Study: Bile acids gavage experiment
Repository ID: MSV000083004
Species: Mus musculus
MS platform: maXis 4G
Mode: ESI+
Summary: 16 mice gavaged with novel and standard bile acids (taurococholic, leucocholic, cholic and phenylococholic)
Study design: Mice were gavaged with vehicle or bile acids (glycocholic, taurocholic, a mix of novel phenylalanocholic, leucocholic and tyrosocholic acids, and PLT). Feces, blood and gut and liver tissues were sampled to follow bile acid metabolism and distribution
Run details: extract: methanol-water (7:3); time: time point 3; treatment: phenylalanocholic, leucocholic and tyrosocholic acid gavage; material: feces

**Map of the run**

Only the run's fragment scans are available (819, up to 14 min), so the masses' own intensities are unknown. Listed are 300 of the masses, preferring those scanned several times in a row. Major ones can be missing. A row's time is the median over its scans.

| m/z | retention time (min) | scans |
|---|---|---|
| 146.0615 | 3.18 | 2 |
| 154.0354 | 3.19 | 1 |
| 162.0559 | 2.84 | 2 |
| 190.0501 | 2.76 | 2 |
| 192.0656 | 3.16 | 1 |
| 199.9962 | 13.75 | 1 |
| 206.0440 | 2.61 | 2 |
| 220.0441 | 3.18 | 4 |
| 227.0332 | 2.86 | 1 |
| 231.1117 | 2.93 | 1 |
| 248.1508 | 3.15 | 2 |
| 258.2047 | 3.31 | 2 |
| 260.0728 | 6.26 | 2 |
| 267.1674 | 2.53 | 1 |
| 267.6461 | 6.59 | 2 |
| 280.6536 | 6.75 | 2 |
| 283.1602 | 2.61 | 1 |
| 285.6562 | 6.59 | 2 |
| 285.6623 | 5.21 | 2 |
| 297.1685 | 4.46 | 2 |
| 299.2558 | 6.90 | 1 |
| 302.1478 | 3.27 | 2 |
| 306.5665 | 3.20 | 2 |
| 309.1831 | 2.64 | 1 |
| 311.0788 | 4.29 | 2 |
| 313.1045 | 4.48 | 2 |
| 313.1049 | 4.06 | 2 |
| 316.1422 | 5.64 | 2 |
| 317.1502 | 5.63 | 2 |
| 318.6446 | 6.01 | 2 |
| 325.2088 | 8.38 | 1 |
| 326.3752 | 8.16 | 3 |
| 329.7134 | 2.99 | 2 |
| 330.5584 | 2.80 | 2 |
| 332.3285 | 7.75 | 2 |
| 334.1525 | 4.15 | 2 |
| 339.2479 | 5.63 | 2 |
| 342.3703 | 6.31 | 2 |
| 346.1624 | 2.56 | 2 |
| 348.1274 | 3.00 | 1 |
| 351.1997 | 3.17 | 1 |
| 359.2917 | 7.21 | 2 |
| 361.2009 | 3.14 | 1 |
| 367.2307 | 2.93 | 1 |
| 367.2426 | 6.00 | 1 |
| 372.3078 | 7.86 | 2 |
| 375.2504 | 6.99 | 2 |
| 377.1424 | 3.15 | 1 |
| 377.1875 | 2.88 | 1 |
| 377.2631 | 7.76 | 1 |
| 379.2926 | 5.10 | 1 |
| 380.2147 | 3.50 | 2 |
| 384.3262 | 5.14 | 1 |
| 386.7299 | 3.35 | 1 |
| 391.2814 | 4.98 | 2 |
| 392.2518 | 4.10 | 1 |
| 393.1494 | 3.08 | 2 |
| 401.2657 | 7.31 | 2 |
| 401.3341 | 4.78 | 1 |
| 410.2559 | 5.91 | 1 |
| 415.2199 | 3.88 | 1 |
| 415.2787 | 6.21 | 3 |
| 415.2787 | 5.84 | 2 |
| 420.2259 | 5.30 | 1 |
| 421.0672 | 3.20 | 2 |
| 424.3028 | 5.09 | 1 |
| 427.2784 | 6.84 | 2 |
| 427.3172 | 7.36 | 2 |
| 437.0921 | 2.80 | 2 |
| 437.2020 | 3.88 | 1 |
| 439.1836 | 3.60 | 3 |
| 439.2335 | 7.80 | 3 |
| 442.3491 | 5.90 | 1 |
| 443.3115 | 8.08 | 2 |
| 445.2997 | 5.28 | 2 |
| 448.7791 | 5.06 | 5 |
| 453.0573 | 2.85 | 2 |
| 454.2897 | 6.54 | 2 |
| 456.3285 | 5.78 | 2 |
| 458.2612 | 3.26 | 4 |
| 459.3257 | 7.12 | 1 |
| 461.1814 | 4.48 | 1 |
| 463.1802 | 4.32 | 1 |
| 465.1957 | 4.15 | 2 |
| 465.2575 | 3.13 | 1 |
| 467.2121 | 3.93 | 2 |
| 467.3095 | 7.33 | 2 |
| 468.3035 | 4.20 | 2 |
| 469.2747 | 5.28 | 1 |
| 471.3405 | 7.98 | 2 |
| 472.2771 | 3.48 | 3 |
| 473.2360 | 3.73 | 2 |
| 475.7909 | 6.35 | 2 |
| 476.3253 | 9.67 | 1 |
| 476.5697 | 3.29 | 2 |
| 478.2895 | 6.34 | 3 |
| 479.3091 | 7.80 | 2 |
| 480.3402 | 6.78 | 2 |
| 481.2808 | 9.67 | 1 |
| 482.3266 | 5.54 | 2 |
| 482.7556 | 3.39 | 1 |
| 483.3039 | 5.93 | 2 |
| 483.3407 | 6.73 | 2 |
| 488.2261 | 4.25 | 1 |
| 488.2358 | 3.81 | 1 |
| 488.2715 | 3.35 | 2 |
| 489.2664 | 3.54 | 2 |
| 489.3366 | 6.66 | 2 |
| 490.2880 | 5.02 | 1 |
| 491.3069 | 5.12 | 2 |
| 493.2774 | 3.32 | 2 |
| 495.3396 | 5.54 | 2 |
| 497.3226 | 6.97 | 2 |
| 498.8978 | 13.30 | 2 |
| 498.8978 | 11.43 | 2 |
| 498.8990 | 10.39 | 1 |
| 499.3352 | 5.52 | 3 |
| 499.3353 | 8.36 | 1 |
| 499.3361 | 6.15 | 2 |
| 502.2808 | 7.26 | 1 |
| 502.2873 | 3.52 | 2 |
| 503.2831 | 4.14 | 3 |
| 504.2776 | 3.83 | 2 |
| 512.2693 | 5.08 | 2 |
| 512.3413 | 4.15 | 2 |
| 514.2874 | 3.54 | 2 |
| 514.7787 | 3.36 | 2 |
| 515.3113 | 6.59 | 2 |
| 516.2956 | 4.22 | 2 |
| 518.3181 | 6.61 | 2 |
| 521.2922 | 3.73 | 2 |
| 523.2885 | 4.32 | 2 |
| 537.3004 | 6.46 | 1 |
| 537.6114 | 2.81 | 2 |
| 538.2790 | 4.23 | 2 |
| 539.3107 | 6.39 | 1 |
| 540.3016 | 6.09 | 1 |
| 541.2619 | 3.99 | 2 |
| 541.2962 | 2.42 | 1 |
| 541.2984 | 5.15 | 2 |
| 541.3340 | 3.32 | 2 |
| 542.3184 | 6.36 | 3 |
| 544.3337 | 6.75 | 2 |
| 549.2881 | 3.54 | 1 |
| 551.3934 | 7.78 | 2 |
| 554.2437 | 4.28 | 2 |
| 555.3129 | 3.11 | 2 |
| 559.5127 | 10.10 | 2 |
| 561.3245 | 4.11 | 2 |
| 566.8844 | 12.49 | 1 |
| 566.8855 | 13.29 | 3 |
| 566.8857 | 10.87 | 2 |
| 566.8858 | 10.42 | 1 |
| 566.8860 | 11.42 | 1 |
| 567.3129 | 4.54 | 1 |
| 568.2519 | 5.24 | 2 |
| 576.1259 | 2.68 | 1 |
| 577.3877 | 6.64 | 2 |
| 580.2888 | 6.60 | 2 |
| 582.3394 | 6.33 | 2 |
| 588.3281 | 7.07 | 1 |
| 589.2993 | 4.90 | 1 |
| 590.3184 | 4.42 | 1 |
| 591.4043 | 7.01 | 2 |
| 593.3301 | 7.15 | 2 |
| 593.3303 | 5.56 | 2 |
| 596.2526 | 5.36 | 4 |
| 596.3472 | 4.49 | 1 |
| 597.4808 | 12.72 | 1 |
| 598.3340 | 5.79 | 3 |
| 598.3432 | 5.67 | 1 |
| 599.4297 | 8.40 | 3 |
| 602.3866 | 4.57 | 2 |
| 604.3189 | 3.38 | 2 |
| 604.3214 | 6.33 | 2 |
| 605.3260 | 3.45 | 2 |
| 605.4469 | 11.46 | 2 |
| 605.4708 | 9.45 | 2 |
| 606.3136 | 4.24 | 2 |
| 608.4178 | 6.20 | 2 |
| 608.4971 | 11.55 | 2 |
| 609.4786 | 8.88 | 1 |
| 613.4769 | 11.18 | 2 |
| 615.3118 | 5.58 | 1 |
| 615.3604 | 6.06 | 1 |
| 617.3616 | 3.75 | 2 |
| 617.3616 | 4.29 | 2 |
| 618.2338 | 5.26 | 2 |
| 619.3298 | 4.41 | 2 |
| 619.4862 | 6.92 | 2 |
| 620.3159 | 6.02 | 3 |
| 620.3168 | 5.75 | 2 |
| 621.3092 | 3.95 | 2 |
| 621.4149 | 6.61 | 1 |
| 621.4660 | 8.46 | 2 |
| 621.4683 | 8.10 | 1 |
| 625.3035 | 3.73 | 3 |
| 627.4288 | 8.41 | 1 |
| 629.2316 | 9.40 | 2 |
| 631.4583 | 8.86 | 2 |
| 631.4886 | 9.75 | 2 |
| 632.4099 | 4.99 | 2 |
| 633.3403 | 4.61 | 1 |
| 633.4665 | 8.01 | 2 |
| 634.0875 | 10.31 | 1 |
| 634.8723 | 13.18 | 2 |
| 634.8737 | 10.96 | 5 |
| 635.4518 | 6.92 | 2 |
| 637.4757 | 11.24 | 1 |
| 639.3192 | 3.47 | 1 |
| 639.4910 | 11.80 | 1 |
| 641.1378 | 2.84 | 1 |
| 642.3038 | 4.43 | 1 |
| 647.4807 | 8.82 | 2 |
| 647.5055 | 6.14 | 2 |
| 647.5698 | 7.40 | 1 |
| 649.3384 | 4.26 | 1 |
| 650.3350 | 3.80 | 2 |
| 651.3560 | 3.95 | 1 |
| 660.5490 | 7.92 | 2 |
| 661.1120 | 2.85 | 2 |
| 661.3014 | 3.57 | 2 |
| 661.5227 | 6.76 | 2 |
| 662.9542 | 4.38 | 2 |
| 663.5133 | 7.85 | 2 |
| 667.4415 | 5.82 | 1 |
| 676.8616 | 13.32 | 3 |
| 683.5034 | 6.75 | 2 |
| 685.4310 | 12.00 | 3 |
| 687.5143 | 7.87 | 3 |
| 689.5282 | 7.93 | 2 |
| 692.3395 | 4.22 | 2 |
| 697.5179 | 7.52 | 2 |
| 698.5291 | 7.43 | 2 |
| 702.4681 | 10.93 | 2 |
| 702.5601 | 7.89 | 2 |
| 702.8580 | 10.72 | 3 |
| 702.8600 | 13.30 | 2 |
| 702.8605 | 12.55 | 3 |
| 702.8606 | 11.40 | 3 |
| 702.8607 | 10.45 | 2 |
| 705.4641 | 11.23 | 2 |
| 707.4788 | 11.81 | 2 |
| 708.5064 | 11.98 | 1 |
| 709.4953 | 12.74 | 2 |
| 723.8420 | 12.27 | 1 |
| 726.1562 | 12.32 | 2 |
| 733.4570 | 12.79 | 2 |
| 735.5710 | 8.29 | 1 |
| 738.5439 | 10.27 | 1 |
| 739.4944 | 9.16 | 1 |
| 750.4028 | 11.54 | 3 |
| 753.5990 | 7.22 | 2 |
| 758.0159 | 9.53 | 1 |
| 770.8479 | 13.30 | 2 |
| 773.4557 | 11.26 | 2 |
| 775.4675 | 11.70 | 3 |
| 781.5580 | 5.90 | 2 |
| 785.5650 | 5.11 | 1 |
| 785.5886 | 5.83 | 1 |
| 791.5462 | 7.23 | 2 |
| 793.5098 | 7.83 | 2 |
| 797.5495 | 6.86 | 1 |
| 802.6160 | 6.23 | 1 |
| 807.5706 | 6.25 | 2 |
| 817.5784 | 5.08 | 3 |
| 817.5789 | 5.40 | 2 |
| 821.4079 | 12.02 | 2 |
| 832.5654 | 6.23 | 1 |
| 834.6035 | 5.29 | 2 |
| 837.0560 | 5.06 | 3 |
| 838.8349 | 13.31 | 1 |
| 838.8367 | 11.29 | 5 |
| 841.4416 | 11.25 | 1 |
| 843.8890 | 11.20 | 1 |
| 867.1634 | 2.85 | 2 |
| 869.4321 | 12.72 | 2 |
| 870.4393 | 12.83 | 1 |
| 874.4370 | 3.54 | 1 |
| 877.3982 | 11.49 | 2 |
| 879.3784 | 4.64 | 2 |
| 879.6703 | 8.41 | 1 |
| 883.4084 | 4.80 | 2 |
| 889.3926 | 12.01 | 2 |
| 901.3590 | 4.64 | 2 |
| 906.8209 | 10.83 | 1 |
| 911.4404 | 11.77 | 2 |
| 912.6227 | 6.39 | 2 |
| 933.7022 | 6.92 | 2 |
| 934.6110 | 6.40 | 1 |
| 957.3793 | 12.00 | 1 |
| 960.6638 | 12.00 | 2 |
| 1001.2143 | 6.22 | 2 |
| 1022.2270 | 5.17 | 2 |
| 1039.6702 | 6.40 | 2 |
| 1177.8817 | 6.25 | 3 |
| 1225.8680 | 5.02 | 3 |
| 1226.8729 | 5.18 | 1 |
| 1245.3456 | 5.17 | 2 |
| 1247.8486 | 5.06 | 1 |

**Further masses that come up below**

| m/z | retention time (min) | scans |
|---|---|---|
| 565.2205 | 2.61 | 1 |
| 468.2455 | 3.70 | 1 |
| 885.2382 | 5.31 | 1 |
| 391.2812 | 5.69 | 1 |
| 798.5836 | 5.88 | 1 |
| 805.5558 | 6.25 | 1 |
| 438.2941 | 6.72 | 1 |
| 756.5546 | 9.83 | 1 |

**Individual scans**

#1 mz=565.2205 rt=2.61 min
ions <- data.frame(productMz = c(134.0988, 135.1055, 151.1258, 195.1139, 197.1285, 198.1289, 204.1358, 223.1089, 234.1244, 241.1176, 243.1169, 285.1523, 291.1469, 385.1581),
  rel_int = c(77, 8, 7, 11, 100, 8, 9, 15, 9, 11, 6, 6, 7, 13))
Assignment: [M+H]+ of C28H29F5N4O3; a weak lead is CNC(Cc1ccccc1)C(=O)N1CCCC1C(=O)NC(Cc1c[nH]c2ccccc12)C(=O)C(F)(F)C(F)(F)F or something close to it. A better scan would help confirm this.
Peak formulas, by exact mass: 134.0988: C6H13FNO+ | 204.1358: C8H18N3O3+ | 223.1089: C11H15N2O3+ | 241.1176: C9H16F3N2O2+ | 291.1469: C14H19N4O3+

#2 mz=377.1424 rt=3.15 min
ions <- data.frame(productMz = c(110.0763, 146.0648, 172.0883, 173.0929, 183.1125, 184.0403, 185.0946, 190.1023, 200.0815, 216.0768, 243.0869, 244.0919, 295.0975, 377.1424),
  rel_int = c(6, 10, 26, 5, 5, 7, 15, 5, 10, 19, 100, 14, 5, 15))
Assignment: Likely Riboflavin, Cc1cc2nc3c(=O)[nH]c(=O)nc-3n(CC(O)C(O)C(O)CO)c2cc1C (C17H20N4O6, [M+H]+). Class: Pteridines and derivatives.
Peak formulas, by exact mass: 183.1125: C9H15N2O2+ loss of C8H6N2O4 | 184.0403: C11H6NO2+ loss of C6H15N3O4 | 185.0946: C11H11N3+• | 200.0815: C11H10N3O+ loss of C6H11NO5 | 216.0768: C11H10N3O2+ loss of C6H11NO4 | 377.1424: C17H21N4O6+ (precursor)
Ranked candidates for C17H20N4O6 [M+H]+: Riboflavin, Cc1cc2nc3c(=O)[nH]c(=O)nc-3n(CC(O)C(O)C(O)CO)c2cc1C 0.72 | Cc1cc2nc(-c3nnco3)c(=O)n(CC(O)C(O)C(O)CO)c2cc1C 0.09 | Cc1cc2nc3[nH]c(=O)n(CC(O)C(O)C(O)CO)c(=O)c3nc2cc1C 0.05 | Cc1cccc2c1nc1c(=O)n(C)c(=O)nc-1n2CC(O)C(O)C(O)CO 0.04 | not listed 0.10

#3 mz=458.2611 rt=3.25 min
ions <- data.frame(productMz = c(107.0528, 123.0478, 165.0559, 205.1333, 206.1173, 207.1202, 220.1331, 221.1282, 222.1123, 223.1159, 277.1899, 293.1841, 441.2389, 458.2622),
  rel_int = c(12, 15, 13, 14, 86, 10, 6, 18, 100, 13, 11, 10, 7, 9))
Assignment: Likely formula C25H35N3O5 ([M+H]+, ion C25H36N3O5+). Class: Phenols.
Peak formulas, by exact mass: 165.0559: C9H9O3+ | 205.1333: C12H17N2O+ | 206.1173: C12H16NO2+ | 220.1331: C13H18NO2+ | 221.1282: C12H17N2O2+ | 222.1123: C12H16NO3+ | 277.1899: C16H25N2O2+ loss of C9H11NO3 | 441.2389: C25H33N2O5+ loss of NH3 | 458.2622: C25H36N3O5+ (precursor)

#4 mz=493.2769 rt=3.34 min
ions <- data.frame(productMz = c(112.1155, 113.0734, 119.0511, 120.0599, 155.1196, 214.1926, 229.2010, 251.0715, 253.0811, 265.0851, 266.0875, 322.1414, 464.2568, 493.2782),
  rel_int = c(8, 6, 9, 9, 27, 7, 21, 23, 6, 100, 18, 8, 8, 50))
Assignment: [M+H]+ of C28H36N4O4; a weak lead is O=C1C2c3cc(ccc3OC2c2ccc(O)cc2)C2CC(O)=NCCCN1CCCCNCCCN2 or something close to it.
Peak formulas, by exact mass: 214.1926: C11H24N3O+ | 229.2010: C11H25N4O+ | 251.0715: C16H11O3+ | 464.2568: C27H34N3O4+ loss of CH3N | 493.2782: C28H37N4O4+ (precursor)
Ranked candidates for C28H36N4O4 [M+H]+: O=C1C2c3cc(ccc3OC2c2ccc(O)cc2)C2CC(O)=NCCCN1CCCCNCCCN2 0.35 | O=C1CC2NCCCNCCCCN(CCCN1)C(=O)C=Cc1ccc(O)c(c1)Oc1ccc2cc1 0.12 | O=C1CC2NCCCNCCCCN(CCCN1)C(=O)C1c3c(cccc32)OC1c1ccc(O)cc1 0.11 | O=C1CC2NCCCCNCCCN(CCCN1)C(=O)C1c3cc2ccc3OC1c1ccc(O)cc1 0.06 | not listed 0.36

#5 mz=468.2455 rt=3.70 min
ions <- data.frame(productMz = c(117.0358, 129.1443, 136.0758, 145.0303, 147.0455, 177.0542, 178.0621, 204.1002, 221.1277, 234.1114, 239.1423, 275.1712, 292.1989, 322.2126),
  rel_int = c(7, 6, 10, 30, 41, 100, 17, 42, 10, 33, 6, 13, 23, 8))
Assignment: [M+H]+ of C26H33N3O5; a weak lead is COc1cc(C=CC(=O)NCCCCNCCCNC(=O)C=Cc2ccc(O)cc2)ccc1O or something close to it.
Peak formulas, by exact mass: 136.0758: C8H10NO+ | 147.0455: C9H7O2+ | 177.0542: C10H9O3+ | 178.0621: C8H8N3O2+ | 221.1277: C12H17N2O2+ | 234.1114: C13H16NO3+ | 239.1423: C17H19O+ | 322.2126: C17H28N3O3+ loss of C9H6O2
Ranked candidates for C26H33N3O5 [M+H]+: COc1cc(C=CC(=O)NCCCCNCCCNC(=O)C=Cc2ccc(O)cc2)ccc1O 0.06 | COc1cc(C=CC(=O)NCCCNCCCCNC(=O)C=Cc2ccc(O)cc2)ccc1O 0.05 | COc1cc(C=CC(=O)N(CCCCN)CCCNC(=O)C=Cc2ccc(O)cc2)ccc1O 0.04 | COc1cc(C=CC(=O)N(CCCN)CCCCNC(=O)C=Cc2ccc(O)cc2)ccc1O 0.04 | COc1cc(C=CC(=O)NCCCN(CCCCN)C(=O)C=Cc2ccc(O)cc2)ccc1O 0.03 | not listed 0.78

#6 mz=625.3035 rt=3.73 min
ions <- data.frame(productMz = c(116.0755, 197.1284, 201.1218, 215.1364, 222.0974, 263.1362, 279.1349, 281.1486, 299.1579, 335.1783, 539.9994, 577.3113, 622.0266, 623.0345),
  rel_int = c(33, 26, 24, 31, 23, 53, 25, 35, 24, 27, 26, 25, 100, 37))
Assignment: Likely formula C29H44N4O11 ([M+H]+, ion C29H45N4O11+). A better scan would help confirm this.
Peak formulas, by exact mass: 197.1284: C10H17N2O2+ | 222.0974: C8H16NO6+ | 263.1362: C9H19N4O5+ | 279.1349: C14H19N2O4+ | 281.1486: C14H21N2O4+
Ranked candidates for C29H44N4O11 [M+H]+: CC(C)CC(NC(=O)C(CO)NCC(=O)C(O)C(O)C(O)CO)C(=O)NC(Cc1ccccc1)C(=O)N1CCCC1C(=O)O (in silico) 0.06 | CCC(C)C(NC(=O)C(CO)NCC(=O)C(O)C(O)C(O)CO)C(=O)NC(Cc1ccccc1)C(=O)N1CCCC1C(=O)O (in silico) 0.05 | not listed 0.89

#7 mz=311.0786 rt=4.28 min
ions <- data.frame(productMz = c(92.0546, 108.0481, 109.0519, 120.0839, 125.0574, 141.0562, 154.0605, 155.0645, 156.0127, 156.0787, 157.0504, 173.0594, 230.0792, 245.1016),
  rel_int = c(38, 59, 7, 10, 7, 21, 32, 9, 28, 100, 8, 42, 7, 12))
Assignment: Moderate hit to Sulfadimethoxine, COc1cc(NS(=O)(=O)c2ccc(N)cc2)nc(OC)n1; C12H14N4O4S as [M+H]+. The formula is firmer than the structure. Ambiguous: Sulfadoxine (COc1ncnc(NS(=O)(=O)c2ccc(N)cc2)c1OC) fits too.
Peak formulas, by exact mass: 108.0481: C3H10NOS+ | 154.0605: C6H8N3O2+ loss of C6H7NO2S | 156.0127: C6H6NO2S+ loss of C6H9N3O2

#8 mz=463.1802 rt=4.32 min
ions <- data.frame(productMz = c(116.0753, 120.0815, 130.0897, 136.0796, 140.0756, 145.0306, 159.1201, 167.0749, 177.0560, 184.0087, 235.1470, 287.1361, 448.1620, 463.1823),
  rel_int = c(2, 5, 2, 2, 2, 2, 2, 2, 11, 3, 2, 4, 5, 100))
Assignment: Likely Diferuloyl putrescine, COc1cc(C=CC(=O)NCCCCNC(=O)C=Cc2ccc(O)c(OC)c2)ccc1O (C24H28N2O6, [M+Na]+). This ion alone may not settle the call.
Peak formulas, by exact mass: 120.0815: C8H10N+ | 177.0560: C10H9O3+ feruloyl acylium | 287.1361: C14H20N2NaO3+ loss of C10H8O3 | 448.1620: C23H25N2NaO6+• | 463.1823: C24H28N2NaO6+ (precursor)

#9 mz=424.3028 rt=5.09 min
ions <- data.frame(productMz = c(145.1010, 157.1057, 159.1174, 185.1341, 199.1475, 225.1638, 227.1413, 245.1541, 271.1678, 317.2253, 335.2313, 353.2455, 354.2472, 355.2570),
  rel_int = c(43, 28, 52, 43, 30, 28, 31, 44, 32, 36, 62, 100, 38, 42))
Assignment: [M+NH4]+ of C24H38O5; a weak lead is 3-alpha-7-beta-12-keto, CC(CCC(=O)O)C1CCC2C3C(O)CC4CC(O)CCC4(C)C3CC(=O)C12C or something close to it. Much of the strong signal is not assigned to this ion.

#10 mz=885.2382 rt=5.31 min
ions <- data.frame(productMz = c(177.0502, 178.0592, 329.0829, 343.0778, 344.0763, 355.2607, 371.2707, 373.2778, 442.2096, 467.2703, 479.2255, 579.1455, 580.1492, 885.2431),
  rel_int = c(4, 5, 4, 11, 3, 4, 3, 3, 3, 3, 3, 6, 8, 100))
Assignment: Likely COc1cc(C=CC(=O)OCC2OC(COC(C)=O)(OC3OC(COC(C)=O)C(OC(C)=O)C(O)C3OC(C)=O)C(OC(=O)C=Cc3ccc(O)c(OC)c3)C2O)ccc1O or a close isomer (C40H46O21, [M+Na]+). A better scan would help confirm this.
Peak formulas, by exact mass: 344.0763: C14H16O10+• | 355.2607: C22H36NaO2+ | 442.2096: C27H31NaO4+• | 885.2431: C40H46NaO21+ (precursor)
Ranked candidates for C40H46O21 [M+Na]+: COc1cc(C=CC(=O)OCC2OC(COC(C)=O)(OC3OC(COC(C)=O)C(OC(C)=O)C(O)C3OC(C)=O)C(OC(=O)C=Cc3ccc(O)c(OC)c3)C2O)ccc1O 0.16 | COc1cc(C=CC(=O)OCC2OC(COC(C)=O)(OC3OC(COC(C)=O)C(O)C(OC(C)=O)C3OC(C)=O)C(OC(=O)C=Cc3ccc(O)c(OC)c3)C2O)ccc1O 0.09 | COc1cc(C=CC(=O)OCC2OC(COC(C)=O)(OC3OC(COC(C)=O)C(OC(C)=O)C(OC(C)=O)C3O)C(OC(=O)C=Cc3ccc(O)c(OC)c3)C2O)ccc1O 0.05 | COc1cc(C=CC(=O)OCC2OC(CO)(OC3OC(COC(C)=O)C(OC(C)=O)C(O)C3OC(C)=O)C(OC(=O)C=Cc3ccc(OC(C)=O)c(OC)c3)C2O)ccc1O (in silico) 0.04 | not listed 0.66

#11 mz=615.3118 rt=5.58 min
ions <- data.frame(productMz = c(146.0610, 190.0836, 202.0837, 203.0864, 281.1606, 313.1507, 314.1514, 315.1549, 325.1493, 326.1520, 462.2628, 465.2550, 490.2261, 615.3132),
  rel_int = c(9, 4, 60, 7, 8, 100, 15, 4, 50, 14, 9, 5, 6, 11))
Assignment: Likely Urobilinogen, CCC1=C(C)C(Cc2[nH]c(Cc3[nH]c(CC4NC(=O)C(C)=C4CC)c(C)c3CCC(=O)O)c(CCC(=O)O)c2C)NC1=O (C33H44N4O6, [M+Na]+).
Peak formulas, by exact mass: 146.0610: C9H8NO+ | 490.2261: C29H32NO6+ loss of C4H12N3Na | 615.3132: C33H44N4NaO6+ (precursor)
Ranked candidates for C33H44N4O6 [M+Na]+: Urobilinogen, CCC1=C(C)C(Cc2[nH]c(Cc3[nH]c(CC4NC(=O)C(C)=C4CC)c(C)c3CCC(=O)O)c(CCC(=O)O)c2C)NC1=O 0.71 | CCC1=C(C)C(Cc2[nH]c(Cc3[nH]c(CC4NC(=O)C(CC)=C4C)c(C)c3CCC(=O)O)c(CCC(=O)O)c2C)NC1=O 0.08 | not listed 0.21

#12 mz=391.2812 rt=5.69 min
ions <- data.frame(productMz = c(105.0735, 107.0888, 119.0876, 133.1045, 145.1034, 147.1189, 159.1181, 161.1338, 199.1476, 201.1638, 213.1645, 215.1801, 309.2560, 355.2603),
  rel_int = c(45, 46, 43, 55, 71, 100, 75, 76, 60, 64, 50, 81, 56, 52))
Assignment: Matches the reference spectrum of 12-Ketolithocholic acid. Formula C24H38O4, ion [M+H]+, structure C1CC2C3CCC4CC(O)CCC4(C)C3CC(=O)C2(C)C1C(C)CCC(=O)O. Stereochemistry is not determined.
Peak formulas, by exact mass: 159.1181: C12H15+ | 161.1338: C12H17+ | 199.1476: C15H19+ loss of C9H20O4 | 201.1638: C15H21+ loss of C9H18O4 | 213.1645: C16H21+ loss of C8H18O4 | 215.1801: C16H23+ loss of C8H16O4 | 309.2560: C23H33+

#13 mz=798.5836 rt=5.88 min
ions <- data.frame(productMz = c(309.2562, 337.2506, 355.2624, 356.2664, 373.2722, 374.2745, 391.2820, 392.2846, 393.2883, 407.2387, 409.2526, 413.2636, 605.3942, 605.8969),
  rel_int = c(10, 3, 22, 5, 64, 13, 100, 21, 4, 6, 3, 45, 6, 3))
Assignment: Likely 12-Ketolithocholic acid, CC(CCC(=O)O)C1CCC2C3CCC4CC(O)CCC4(C)C3CC(=O)C12C or a close isomer (C24H38O4, [2M+NH4]+). Class: Steroids and steroid derivatives. This ion alone may not settle the call.
Peak formulas, by exact mass: 309.2562: C23H33+ | 355.2624: C24H35O2+ | 373.2722: C24H37O3+ | 391.2820: C24H39O4+ | 407.2387: C30H31O+

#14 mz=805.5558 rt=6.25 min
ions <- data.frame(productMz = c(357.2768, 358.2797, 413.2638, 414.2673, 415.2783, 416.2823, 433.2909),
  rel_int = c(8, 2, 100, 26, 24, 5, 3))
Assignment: [M+Na]+ of C48H78O8; a weak lead is CC(CCC(=O)O)C1CCC2C3C(O)CC4CC(OC(=O)CCC(C)C5CCC6C7C(O)CC8CC(O)CCC8(C)C7CC(O)C56C)CCC4(C)C3CCC12C or something close to it. This ion alone may not settle the call.
Peak formulas, by exact mass: 413.2638: C24H38NaO4+

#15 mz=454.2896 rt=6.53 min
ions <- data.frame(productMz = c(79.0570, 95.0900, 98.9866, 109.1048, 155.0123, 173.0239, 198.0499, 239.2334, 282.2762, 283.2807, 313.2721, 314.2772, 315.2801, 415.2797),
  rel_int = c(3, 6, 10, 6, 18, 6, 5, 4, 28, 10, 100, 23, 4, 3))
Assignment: [M+H]+ of LPE 16:0, C21H44NO7P (rule-based lipid annotation). Branching and the place of the chain on the backbone are not determined.
Peak formulas, by exact mass: 313.2721: C19H37O3+ loss of C2H8NO4P

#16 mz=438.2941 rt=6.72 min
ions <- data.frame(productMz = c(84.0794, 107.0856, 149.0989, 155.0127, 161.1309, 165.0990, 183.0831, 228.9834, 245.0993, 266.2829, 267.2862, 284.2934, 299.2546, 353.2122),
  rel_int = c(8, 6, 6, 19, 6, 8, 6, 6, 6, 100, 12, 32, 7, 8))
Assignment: Likely the lipid LPE O-16:1 (C21H44NO6P, [M+H]+).
Peak formulas, by exact mass: 107.0856: C8H11+ | 266.2829: C18H36N+ loss of C3H9O6P | 284.2934: C18H38NO+ loss of C3H7O5P

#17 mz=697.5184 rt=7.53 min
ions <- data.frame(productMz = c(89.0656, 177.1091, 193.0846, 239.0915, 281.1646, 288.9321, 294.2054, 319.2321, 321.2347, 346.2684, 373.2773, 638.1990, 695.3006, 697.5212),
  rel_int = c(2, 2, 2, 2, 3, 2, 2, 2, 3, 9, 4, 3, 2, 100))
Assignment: Tentatively the lipid SM 32:1;O2 (C37H75N2O6P, [M+Na]+). This ion alone may not settle the call.
Peak formulas, by exact mass: 193.0846: C9H14NaO3+ | 697.5212: C37H75N2NaO6P+ (precursor)

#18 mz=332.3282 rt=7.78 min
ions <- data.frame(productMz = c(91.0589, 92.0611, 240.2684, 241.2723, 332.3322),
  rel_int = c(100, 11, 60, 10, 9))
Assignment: Benzyl-dimethyl-tetradecylammonium, CCCCCCCCCCCCCC[N+](C)(C)Cc1ccccc1 or a close isomer (C23H42N, [M]+). Much of the strong signal is not assigned to this ion.

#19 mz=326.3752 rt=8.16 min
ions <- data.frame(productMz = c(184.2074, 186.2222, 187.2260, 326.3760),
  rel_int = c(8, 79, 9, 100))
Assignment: Didecyl-dimethylammonium, CCCCCCCCCC[N+](C)(C)CCCCCCCCCC or a close isomer (C22H48N, [M]+).
Peak formulas, by exact mass: 184.2074: C12H26N+ loss of C10H22 | 186.2222: C12H28N+ loss of C10H20 | 326.3760: C22H48N+ (precursor)

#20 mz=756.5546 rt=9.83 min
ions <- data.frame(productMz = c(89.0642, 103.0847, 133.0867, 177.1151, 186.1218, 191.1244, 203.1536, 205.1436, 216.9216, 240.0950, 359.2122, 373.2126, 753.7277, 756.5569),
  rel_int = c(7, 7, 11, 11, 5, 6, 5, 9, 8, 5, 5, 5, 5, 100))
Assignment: Tentatively the lipid PC 34:3 (C42H78NO8P, [M+H]+). A better scan would help confirm this.
Peak formulas, by exact mass: 177.1151: C11H15NO+• | 205.1436: C10H21O4+ | 373.2126: C19H34O5P+ | 756.5569: C42H79NO8P+ (precursor)

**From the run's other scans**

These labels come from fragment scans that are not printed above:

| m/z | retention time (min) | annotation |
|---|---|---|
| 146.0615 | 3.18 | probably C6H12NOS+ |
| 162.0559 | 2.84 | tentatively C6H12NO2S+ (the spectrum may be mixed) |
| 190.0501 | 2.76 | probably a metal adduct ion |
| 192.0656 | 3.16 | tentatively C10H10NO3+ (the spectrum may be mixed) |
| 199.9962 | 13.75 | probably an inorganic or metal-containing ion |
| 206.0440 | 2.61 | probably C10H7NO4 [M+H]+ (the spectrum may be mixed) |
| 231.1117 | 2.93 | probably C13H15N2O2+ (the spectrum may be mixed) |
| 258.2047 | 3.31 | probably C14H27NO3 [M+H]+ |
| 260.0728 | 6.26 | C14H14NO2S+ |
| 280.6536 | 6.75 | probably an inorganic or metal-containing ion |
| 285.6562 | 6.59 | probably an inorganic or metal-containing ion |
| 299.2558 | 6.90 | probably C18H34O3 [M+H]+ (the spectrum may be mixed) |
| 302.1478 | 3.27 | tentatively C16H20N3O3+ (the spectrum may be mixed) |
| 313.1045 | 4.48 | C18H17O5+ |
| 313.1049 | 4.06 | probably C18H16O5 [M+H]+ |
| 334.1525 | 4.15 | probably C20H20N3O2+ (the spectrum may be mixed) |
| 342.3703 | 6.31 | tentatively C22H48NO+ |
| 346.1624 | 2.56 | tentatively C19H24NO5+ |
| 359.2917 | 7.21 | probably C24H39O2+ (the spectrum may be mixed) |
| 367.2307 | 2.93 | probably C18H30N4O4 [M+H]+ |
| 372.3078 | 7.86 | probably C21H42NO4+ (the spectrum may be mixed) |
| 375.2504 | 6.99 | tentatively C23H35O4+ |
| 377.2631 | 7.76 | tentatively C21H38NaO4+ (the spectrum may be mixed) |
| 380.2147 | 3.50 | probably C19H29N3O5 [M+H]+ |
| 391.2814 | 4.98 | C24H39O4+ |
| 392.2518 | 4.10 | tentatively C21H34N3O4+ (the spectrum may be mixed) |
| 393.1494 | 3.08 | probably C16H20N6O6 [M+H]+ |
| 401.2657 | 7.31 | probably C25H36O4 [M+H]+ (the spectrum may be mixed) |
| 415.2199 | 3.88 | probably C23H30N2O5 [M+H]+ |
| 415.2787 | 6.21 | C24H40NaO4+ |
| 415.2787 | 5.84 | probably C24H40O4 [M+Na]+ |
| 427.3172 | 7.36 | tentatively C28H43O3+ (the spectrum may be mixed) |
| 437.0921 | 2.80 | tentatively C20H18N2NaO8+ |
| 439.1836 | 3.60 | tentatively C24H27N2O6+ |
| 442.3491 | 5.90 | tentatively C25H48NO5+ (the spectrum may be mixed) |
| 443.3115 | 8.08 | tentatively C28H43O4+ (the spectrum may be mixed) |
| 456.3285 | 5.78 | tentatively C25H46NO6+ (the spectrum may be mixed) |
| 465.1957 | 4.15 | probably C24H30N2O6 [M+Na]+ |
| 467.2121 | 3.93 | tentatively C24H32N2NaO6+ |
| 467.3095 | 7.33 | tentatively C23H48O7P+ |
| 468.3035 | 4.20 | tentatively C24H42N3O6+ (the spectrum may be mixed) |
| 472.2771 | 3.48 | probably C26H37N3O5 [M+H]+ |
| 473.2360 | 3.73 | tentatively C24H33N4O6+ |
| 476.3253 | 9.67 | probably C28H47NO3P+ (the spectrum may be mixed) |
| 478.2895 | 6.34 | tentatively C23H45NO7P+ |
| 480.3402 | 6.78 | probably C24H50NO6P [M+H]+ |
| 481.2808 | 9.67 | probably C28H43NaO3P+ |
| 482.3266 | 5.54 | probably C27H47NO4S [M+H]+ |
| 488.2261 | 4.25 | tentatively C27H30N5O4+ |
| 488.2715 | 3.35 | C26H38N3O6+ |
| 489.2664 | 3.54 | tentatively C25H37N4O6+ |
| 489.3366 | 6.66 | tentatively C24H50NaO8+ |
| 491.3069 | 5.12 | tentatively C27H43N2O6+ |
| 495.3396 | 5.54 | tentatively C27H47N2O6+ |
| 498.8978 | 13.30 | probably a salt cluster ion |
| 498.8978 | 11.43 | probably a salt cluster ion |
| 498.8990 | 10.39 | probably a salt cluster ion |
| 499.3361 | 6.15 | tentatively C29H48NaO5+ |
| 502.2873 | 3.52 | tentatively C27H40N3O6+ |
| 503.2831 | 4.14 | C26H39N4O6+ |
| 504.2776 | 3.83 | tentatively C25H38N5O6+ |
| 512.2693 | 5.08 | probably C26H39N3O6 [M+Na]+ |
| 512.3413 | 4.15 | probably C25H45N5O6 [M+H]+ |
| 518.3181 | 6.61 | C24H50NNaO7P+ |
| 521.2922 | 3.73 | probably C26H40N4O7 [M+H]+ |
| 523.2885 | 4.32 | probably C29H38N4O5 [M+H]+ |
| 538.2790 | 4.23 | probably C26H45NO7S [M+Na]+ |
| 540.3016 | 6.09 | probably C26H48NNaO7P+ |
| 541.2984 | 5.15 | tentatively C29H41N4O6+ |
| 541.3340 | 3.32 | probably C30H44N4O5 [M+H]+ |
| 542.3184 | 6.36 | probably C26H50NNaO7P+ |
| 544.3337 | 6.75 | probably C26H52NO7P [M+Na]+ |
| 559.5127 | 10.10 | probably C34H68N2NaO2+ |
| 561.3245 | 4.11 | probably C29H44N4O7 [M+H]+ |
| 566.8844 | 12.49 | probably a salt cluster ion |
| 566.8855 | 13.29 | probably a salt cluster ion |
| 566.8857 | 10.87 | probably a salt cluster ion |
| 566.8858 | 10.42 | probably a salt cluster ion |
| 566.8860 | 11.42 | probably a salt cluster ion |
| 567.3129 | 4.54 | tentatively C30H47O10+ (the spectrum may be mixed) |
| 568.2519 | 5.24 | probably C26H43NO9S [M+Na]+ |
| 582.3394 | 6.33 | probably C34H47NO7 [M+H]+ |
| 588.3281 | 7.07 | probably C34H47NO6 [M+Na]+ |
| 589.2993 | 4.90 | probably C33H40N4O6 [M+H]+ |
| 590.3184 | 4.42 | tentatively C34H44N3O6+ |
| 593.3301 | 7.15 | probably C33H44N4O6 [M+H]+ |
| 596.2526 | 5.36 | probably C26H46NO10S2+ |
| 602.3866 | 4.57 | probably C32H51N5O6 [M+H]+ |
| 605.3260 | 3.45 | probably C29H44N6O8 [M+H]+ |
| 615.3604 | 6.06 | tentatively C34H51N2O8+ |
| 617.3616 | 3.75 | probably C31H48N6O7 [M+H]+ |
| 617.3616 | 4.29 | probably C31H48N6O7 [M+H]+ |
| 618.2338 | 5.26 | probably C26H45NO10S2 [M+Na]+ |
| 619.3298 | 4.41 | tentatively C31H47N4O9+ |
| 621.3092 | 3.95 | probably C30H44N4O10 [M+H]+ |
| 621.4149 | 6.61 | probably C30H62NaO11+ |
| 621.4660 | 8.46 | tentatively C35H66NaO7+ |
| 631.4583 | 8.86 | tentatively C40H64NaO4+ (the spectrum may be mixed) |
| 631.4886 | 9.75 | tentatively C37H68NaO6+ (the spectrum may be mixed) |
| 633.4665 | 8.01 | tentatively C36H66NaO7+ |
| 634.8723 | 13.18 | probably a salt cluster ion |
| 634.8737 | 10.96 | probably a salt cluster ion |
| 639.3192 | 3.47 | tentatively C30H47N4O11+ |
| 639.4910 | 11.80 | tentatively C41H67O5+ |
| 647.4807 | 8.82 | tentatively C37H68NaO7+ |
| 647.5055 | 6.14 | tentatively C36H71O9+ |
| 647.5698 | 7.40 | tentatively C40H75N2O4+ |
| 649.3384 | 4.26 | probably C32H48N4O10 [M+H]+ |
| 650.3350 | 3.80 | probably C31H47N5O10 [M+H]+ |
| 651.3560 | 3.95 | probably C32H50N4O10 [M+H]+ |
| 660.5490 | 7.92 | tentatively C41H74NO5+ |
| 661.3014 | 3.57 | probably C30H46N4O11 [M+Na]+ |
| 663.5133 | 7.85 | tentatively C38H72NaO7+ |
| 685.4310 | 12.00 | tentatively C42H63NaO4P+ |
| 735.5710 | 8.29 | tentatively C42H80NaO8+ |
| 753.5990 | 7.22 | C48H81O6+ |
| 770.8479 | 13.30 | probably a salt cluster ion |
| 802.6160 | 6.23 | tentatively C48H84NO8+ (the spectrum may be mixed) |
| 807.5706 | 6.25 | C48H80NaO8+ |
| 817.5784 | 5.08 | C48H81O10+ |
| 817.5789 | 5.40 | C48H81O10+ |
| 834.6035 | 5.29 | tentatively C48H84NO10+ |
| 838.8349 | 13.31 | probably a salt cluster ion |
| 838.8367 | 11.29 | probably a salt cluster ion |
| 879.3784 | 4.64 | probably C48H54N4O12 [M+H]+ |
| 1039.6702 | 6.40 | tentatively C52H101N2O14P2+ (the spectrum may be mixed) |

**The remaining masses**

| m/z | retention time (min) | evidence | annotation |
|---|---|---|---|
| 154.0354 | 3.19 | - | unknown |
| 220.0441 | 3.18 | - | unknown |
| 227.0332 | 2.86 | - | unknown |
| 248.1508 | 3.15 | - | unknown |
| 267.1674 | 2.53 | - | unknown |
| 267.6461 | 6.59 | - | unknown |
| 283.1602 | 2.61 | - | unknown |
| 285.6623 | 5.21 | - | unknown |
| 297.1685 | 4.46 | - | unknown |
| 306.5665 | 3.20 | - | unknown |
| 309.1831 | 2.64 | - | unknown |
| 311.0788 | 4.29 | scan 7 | tentatively Sulfadimethoxine or an isomer, C12H14N4O4S [M+H]+, often an added standard |
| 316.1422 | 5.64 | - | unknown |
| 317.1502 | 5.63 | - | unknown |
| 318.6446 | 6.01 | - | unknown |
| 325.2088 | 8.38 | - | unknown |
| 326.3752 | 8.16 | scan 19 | Didecyl-dimethylammonium or an isomer, C22H48N [M]+, usually a lab contaminant |
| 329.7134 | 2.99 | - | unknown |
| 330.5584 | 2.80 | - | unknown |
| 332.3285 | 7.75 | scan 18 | likely Benzyl-dimethyl-tetradecylammonium or an isomer, C23H42N [M]+ (the spectrum may be mixed), usually a lab contaminant |
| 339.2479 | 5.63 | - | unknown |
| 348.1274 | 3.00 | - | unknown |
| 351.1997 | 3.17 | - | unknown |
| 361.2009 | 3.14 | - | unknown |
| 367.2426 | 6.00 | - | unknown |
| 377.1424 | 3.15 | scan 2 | likely Riboflavin, C17H20N4O6 [M+H]+ |
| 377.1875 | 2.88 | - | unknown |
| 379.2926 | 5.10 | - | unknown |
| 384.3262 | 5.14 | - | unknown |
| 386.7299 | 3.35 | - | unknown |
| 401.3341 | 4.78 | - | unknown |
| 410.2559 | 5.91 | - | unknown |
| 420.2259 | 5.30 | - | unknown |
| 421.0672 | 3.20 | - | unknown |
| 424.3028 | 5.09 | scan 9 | tentatively 3-alpha-7-beta-12-keto or an isomer, C24H38O5 [M+NH4]+ (the spectrum may be mixed) |
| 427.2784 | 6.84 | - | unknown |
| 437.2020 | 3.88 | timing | probably [M+Na]+ of the molecule that gives 415.2199 (C23H30N2O5) |
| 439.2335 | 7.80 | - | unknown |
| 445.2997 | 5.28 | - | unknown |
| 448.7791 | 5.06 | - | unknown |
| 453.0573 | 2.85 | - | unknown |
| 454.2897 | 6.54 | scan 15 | LPE 16:0, C21H44NO7P [M+H]+ |
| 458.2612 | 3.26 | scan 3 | probably C25H35N3O5 [M+H]+ |
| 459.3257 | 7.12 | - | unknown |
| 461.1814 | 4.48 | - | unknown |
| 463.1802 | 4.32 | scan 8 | likely Diferuloyl putrescine, C24H28N2O6 [M+Na]+ |
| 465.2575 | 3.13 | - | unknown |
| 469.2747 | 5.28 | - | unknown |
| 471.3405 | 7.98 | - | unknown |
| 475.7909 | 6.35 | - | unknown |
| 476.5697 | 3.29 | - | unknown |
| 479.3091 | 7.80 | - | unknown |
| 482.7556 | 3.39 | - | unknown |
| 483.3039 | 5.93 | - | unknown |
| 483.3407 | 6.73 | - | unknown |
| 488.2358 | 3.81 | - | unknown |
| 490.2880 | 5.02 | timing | probably [M+H]+ of the molecule that gives 512.2693 (C26H39N3O6) |
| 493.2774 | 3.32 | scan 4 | tentatively O=C1C2c3cc(ccc3OC2c2ccc(O)cc2)C2CC(O)=NCCCN1CCCCNCCCN2 or an isomer, C28H36N4O4 [M+H]+ |
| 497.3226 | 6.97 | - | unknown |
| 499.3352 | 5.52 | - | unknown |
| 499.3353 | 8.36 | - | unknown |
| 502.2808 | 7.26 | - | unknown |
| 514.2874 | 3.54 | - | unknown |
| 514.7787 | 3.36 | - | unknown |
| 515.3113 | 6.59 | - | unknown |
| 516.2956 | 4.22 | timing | probably [M+H]+ of the molecule that gives 538.2790 (C26H45NO7S) |
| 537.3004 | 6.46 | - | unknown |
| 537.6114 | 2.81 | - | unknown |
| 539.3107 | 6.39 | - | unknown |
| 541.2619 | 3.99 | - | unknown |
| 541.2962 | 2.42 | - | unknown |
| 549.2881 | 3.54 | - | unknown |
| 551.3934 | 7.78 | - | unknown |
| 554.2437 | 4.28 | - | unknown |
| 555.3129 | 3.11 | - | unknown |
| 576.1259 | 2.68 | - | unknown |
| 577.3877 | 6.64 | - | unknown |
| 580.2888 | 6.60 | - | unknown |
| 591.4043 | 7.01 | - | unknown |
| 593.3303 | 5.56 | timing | probably [M+H]+ of the molecule that gives 615.3118 (likely Urobilinogen) |
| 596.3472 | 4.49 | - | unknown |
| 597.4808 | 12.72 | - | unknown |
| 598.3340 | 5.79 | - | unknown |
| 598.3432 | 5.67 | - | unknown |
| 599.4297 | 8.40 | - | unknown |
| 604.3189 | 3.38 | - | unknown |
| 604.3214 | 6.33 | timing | probably [M+Na]+ of the molecule that gives 582.3394 (C34H47NO7) |
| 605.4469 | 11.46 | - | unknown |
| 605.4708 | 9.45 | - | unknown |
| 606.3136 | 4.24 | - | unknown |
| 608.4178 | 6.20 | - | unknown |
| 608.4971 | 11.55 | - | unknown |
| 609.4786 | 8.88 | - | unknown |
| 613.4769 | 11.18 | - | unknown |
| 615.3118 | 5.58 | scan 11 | likely Urobilinogen, C33H44N4O6 [M+Na]+ |
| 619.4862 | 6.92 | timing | probably [2M+Na]+ of the molecule that gives 299.2558 (C18H34O3) |
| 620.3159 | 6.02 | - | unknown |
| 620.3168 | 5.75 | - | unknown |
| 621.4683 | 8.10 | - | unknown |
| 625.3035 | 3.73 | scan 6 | probably C29H44N4O11 [M+H]+ |
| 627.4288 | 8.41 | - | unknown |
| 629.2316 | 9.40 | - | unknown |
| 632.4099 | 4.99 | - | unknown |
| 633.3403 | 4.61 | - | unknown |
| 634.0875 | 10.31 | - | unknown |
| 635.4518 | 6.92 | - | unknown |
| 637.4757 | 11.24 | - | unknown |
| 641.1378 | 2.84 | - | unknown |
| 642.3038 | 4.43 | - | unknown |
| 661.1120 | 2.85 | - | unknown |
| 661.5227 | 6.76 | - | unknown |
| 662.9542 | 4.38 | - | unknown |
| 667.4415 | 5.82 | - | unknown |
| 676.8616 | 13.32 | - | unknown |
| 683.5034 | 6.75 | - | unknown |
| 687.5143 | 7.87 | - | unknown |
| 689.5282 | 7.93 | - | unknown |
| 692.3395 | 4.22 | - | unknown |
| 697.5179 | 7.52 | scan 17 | tentatively SM 32:1;O2, C37H75N2O6P [M+Na]+ |
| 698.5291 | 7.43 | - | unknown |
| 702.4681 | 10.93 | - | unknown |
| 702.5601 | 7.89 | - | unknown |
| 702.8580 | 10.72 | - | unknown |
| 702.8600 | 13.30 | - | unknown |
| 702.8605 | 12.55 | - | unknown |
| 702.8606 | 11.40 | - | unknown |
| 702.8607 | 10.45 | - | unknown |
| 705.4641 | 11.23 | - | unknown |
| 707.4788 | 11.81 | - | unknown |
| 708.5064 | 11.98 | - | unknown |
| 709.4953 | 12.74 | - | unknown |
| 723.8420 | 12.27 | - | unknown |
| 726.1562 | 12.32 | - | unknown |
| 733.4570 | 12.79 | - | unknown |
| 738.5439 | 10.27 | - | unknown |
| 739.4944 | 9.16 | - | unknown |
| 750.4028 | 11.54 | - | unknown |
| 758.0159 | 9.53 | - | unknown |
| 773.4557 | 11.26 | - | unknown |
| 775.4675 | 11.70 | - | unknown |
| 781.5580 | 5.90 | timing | probably [2M+H]+ of the molecule that gives 798.5836 (likely 12-Ketolithocholic acid or an isomer) |
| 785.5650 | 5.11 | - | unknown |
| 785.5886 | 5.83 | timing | probably [2M+H]+ of the molecule that gives 415.2787 (C24H40O4) |
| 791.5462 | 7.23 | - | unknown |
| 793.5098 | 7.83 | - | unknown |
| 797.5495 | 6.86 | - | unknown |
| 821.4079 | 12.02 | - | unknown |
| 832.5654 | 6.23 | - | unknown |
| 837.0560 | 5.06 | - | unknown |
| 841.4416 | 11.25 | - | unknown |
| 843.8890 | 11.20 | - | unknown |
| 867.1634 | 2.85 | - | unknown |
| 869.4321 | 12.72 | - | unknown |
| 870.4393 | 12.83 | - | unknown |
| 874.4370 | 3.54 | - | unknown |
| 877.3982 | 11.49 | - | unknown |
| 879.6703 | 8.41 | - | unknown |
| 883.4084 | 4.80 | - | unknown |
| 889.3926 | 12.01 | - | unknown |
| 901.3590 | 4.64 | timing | probably [M+Na]+ of the molecule that gives 879.3784 (C48H54N4O12) |
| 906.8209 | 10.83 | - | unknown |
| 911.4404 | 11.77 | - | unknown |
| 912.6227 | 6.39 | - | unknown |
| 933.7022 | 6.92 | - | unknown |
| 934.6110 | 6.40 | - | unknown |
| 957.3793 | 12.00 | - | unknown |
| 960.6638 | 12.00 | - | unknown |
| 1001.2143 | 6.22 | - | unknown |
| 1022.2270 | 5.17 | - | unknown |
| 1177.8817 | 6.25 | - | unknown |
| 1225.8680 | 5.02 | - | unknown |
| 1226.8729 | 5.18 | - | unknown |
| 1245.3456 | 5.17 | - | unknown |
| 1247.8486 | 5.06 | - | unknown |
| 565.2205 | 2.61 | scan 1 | tentatively CNC(Cc1ccccc1)C(=O)N1CCCC1C(=O)NC(Cc1c[nH]c2ccccc12)C(=O)C(F)(F)C(F)(F)F or an isomer, C28H29F5N4O3 [M+H]+ |
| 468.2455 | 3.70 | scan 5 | tentatively COc1cc(C=CC(=O)NCCCCNCCCNC(=O)C=Cc2ccc(O)cc2)ccc1O or an isomer, C26H33N3O5 [M+H]+ |
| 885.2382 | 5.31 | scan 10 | likely COc1cc(C=CC(=O)OCC2OC(COC(C)=O)(OC3OC(COC(C)=O)C(OC(C)=O)C(O)C3OC(C)=O)C(OC(=O)C=Cc3ccc(O)c(OC)c3)C2O)ccc1O or an isomer, C40H46O21 [M+Na]+ |
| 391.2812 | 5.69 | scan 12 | putatively 12-Ketolithocholic acid, C24H38O4 [M+H]+ |
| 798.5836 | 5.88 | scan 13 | likely 12-Ketolithocholic acid or an isomer, C24H38O4 [2M+NH4]+ |
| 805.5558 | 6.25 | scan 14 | tentatively CC(CCC(=O)O)C1CCC2C3C(O)CC4CC(OC(=O)CCC(C)C5CCC6C7C(O)CC8CC(O)CCC8(C)C7CC(O)C56C)CCC4(C)C3CCC12C or an isomer, C48H78O8 [M+Na]+ |
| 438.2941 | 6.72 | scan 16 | likely LPE O-16:1, C21H44NO6P [M+H]+ |
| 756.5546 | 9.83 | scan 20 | tentatively PC 34:3, C42H78NO8P [M+H]+ |

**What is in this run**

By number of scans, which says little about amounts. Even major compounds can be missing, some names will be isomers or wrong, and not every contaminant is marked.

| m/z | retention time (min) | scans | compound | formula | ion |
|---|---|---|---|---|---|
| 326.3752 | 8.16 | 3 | Didecyl-dimethylammonium or an isomer, usually a lab contaminant | C22H48N | [M]+ |
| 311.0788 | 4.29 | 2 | tentatively Sulfadimethoxine or an isomer, often an added standard | C12H14N4O4S | [M+H]+ |
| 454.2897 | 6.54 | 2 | LPE 16:0 | C21H44NO7P | [M+H]+ |
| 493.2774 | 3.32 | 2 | tentatively O=C1C2c3cc(ccc3OC2c2ccc(O)cc2)C2CC(O)=NCCCN1CCCCNCCCN2 or an isomer | C28H36N4O4 | [M+H]+ |
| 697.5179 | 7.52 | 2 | tentatively SM 32:1;O2 | C37H75N2O6P | [M+Na]+ |
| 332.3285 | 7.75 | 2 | likely Benzyl-dimethyl-tetradecylammonium or an isomer (the spectrum may be mixed), usually a lab contaminant | C23H42N | [M]+ |
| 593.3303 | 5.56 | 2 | likely Urobilinogen | C33H44N4O6 | probably [M+H]+ |
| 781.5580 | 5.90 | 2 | likely 12-Ketolithocholic acid or an isomer | C24H38O4 | probably [2M+H]+ |
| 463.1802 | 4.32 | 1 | likely Diferuloyl putrescine | C24H28N2O6 | [M+Na]+ |
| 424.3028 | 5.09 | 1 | tentatively 3-alpha-7-beta-12-keto or an isomer (the spectrum may be mixed) | C24H38O5 | [M+NH4]+ |
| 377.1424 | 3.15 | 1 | likely Riboflavin | C17H20N4O6 | [M+H]+ |
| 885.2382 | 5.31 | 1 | likely COc1cc(C=CC(=O)OCC2OC(COC(C)=O)(OC3OC(COC(C)=O)C(OC(C)=O)C(O)C3OC(C)=O)C(OC(=O)C=Cc3ccc(O)c(OC)c3)C2O)ccc1O or an isomer | C40H46O21 | [M+Na]+ |
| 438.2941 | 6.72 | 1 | likely LPE O-16:1 | C21H44NO6P | [M+H]+ |
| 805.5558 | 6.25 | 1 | tentatively CC(CCC(=O)O)C1CCC2C3C(O)CC4CC(OC(=O)CCC(C)C5CCC6C7C(O)CC8CC(O)CCC8(C)C7CC(O)C56C)CCC4(C)C3CCC12C or an isomer | C48H78O8 | [M+Na]+ |
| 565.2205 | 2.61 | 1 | tentatively CNC(Cc1ccccc1)C(=O)N1CCCC1C(=O)NC(Cc1c[nH]c2ccccc12)C(=O)C(F)(F)C(F)(F)F or an isomer | C28H29F5N4O3 | [M+H]+ |
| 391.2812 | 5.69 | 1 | putatively 12-Ketolithocholic acid | C24H38O4 | [M+H]+ |
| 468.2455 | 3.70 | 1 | tentatively COc1cc(C=CC(=O)NCCCCNCCCNC(=O)C=Cc2ccc(O)cc2)ccc1O or an isomer | C26H33N3O5 | [M+H]+ |
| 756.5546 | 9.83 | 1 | tentatively PC 34:3 | C42H78NO8P | [M+H]+ |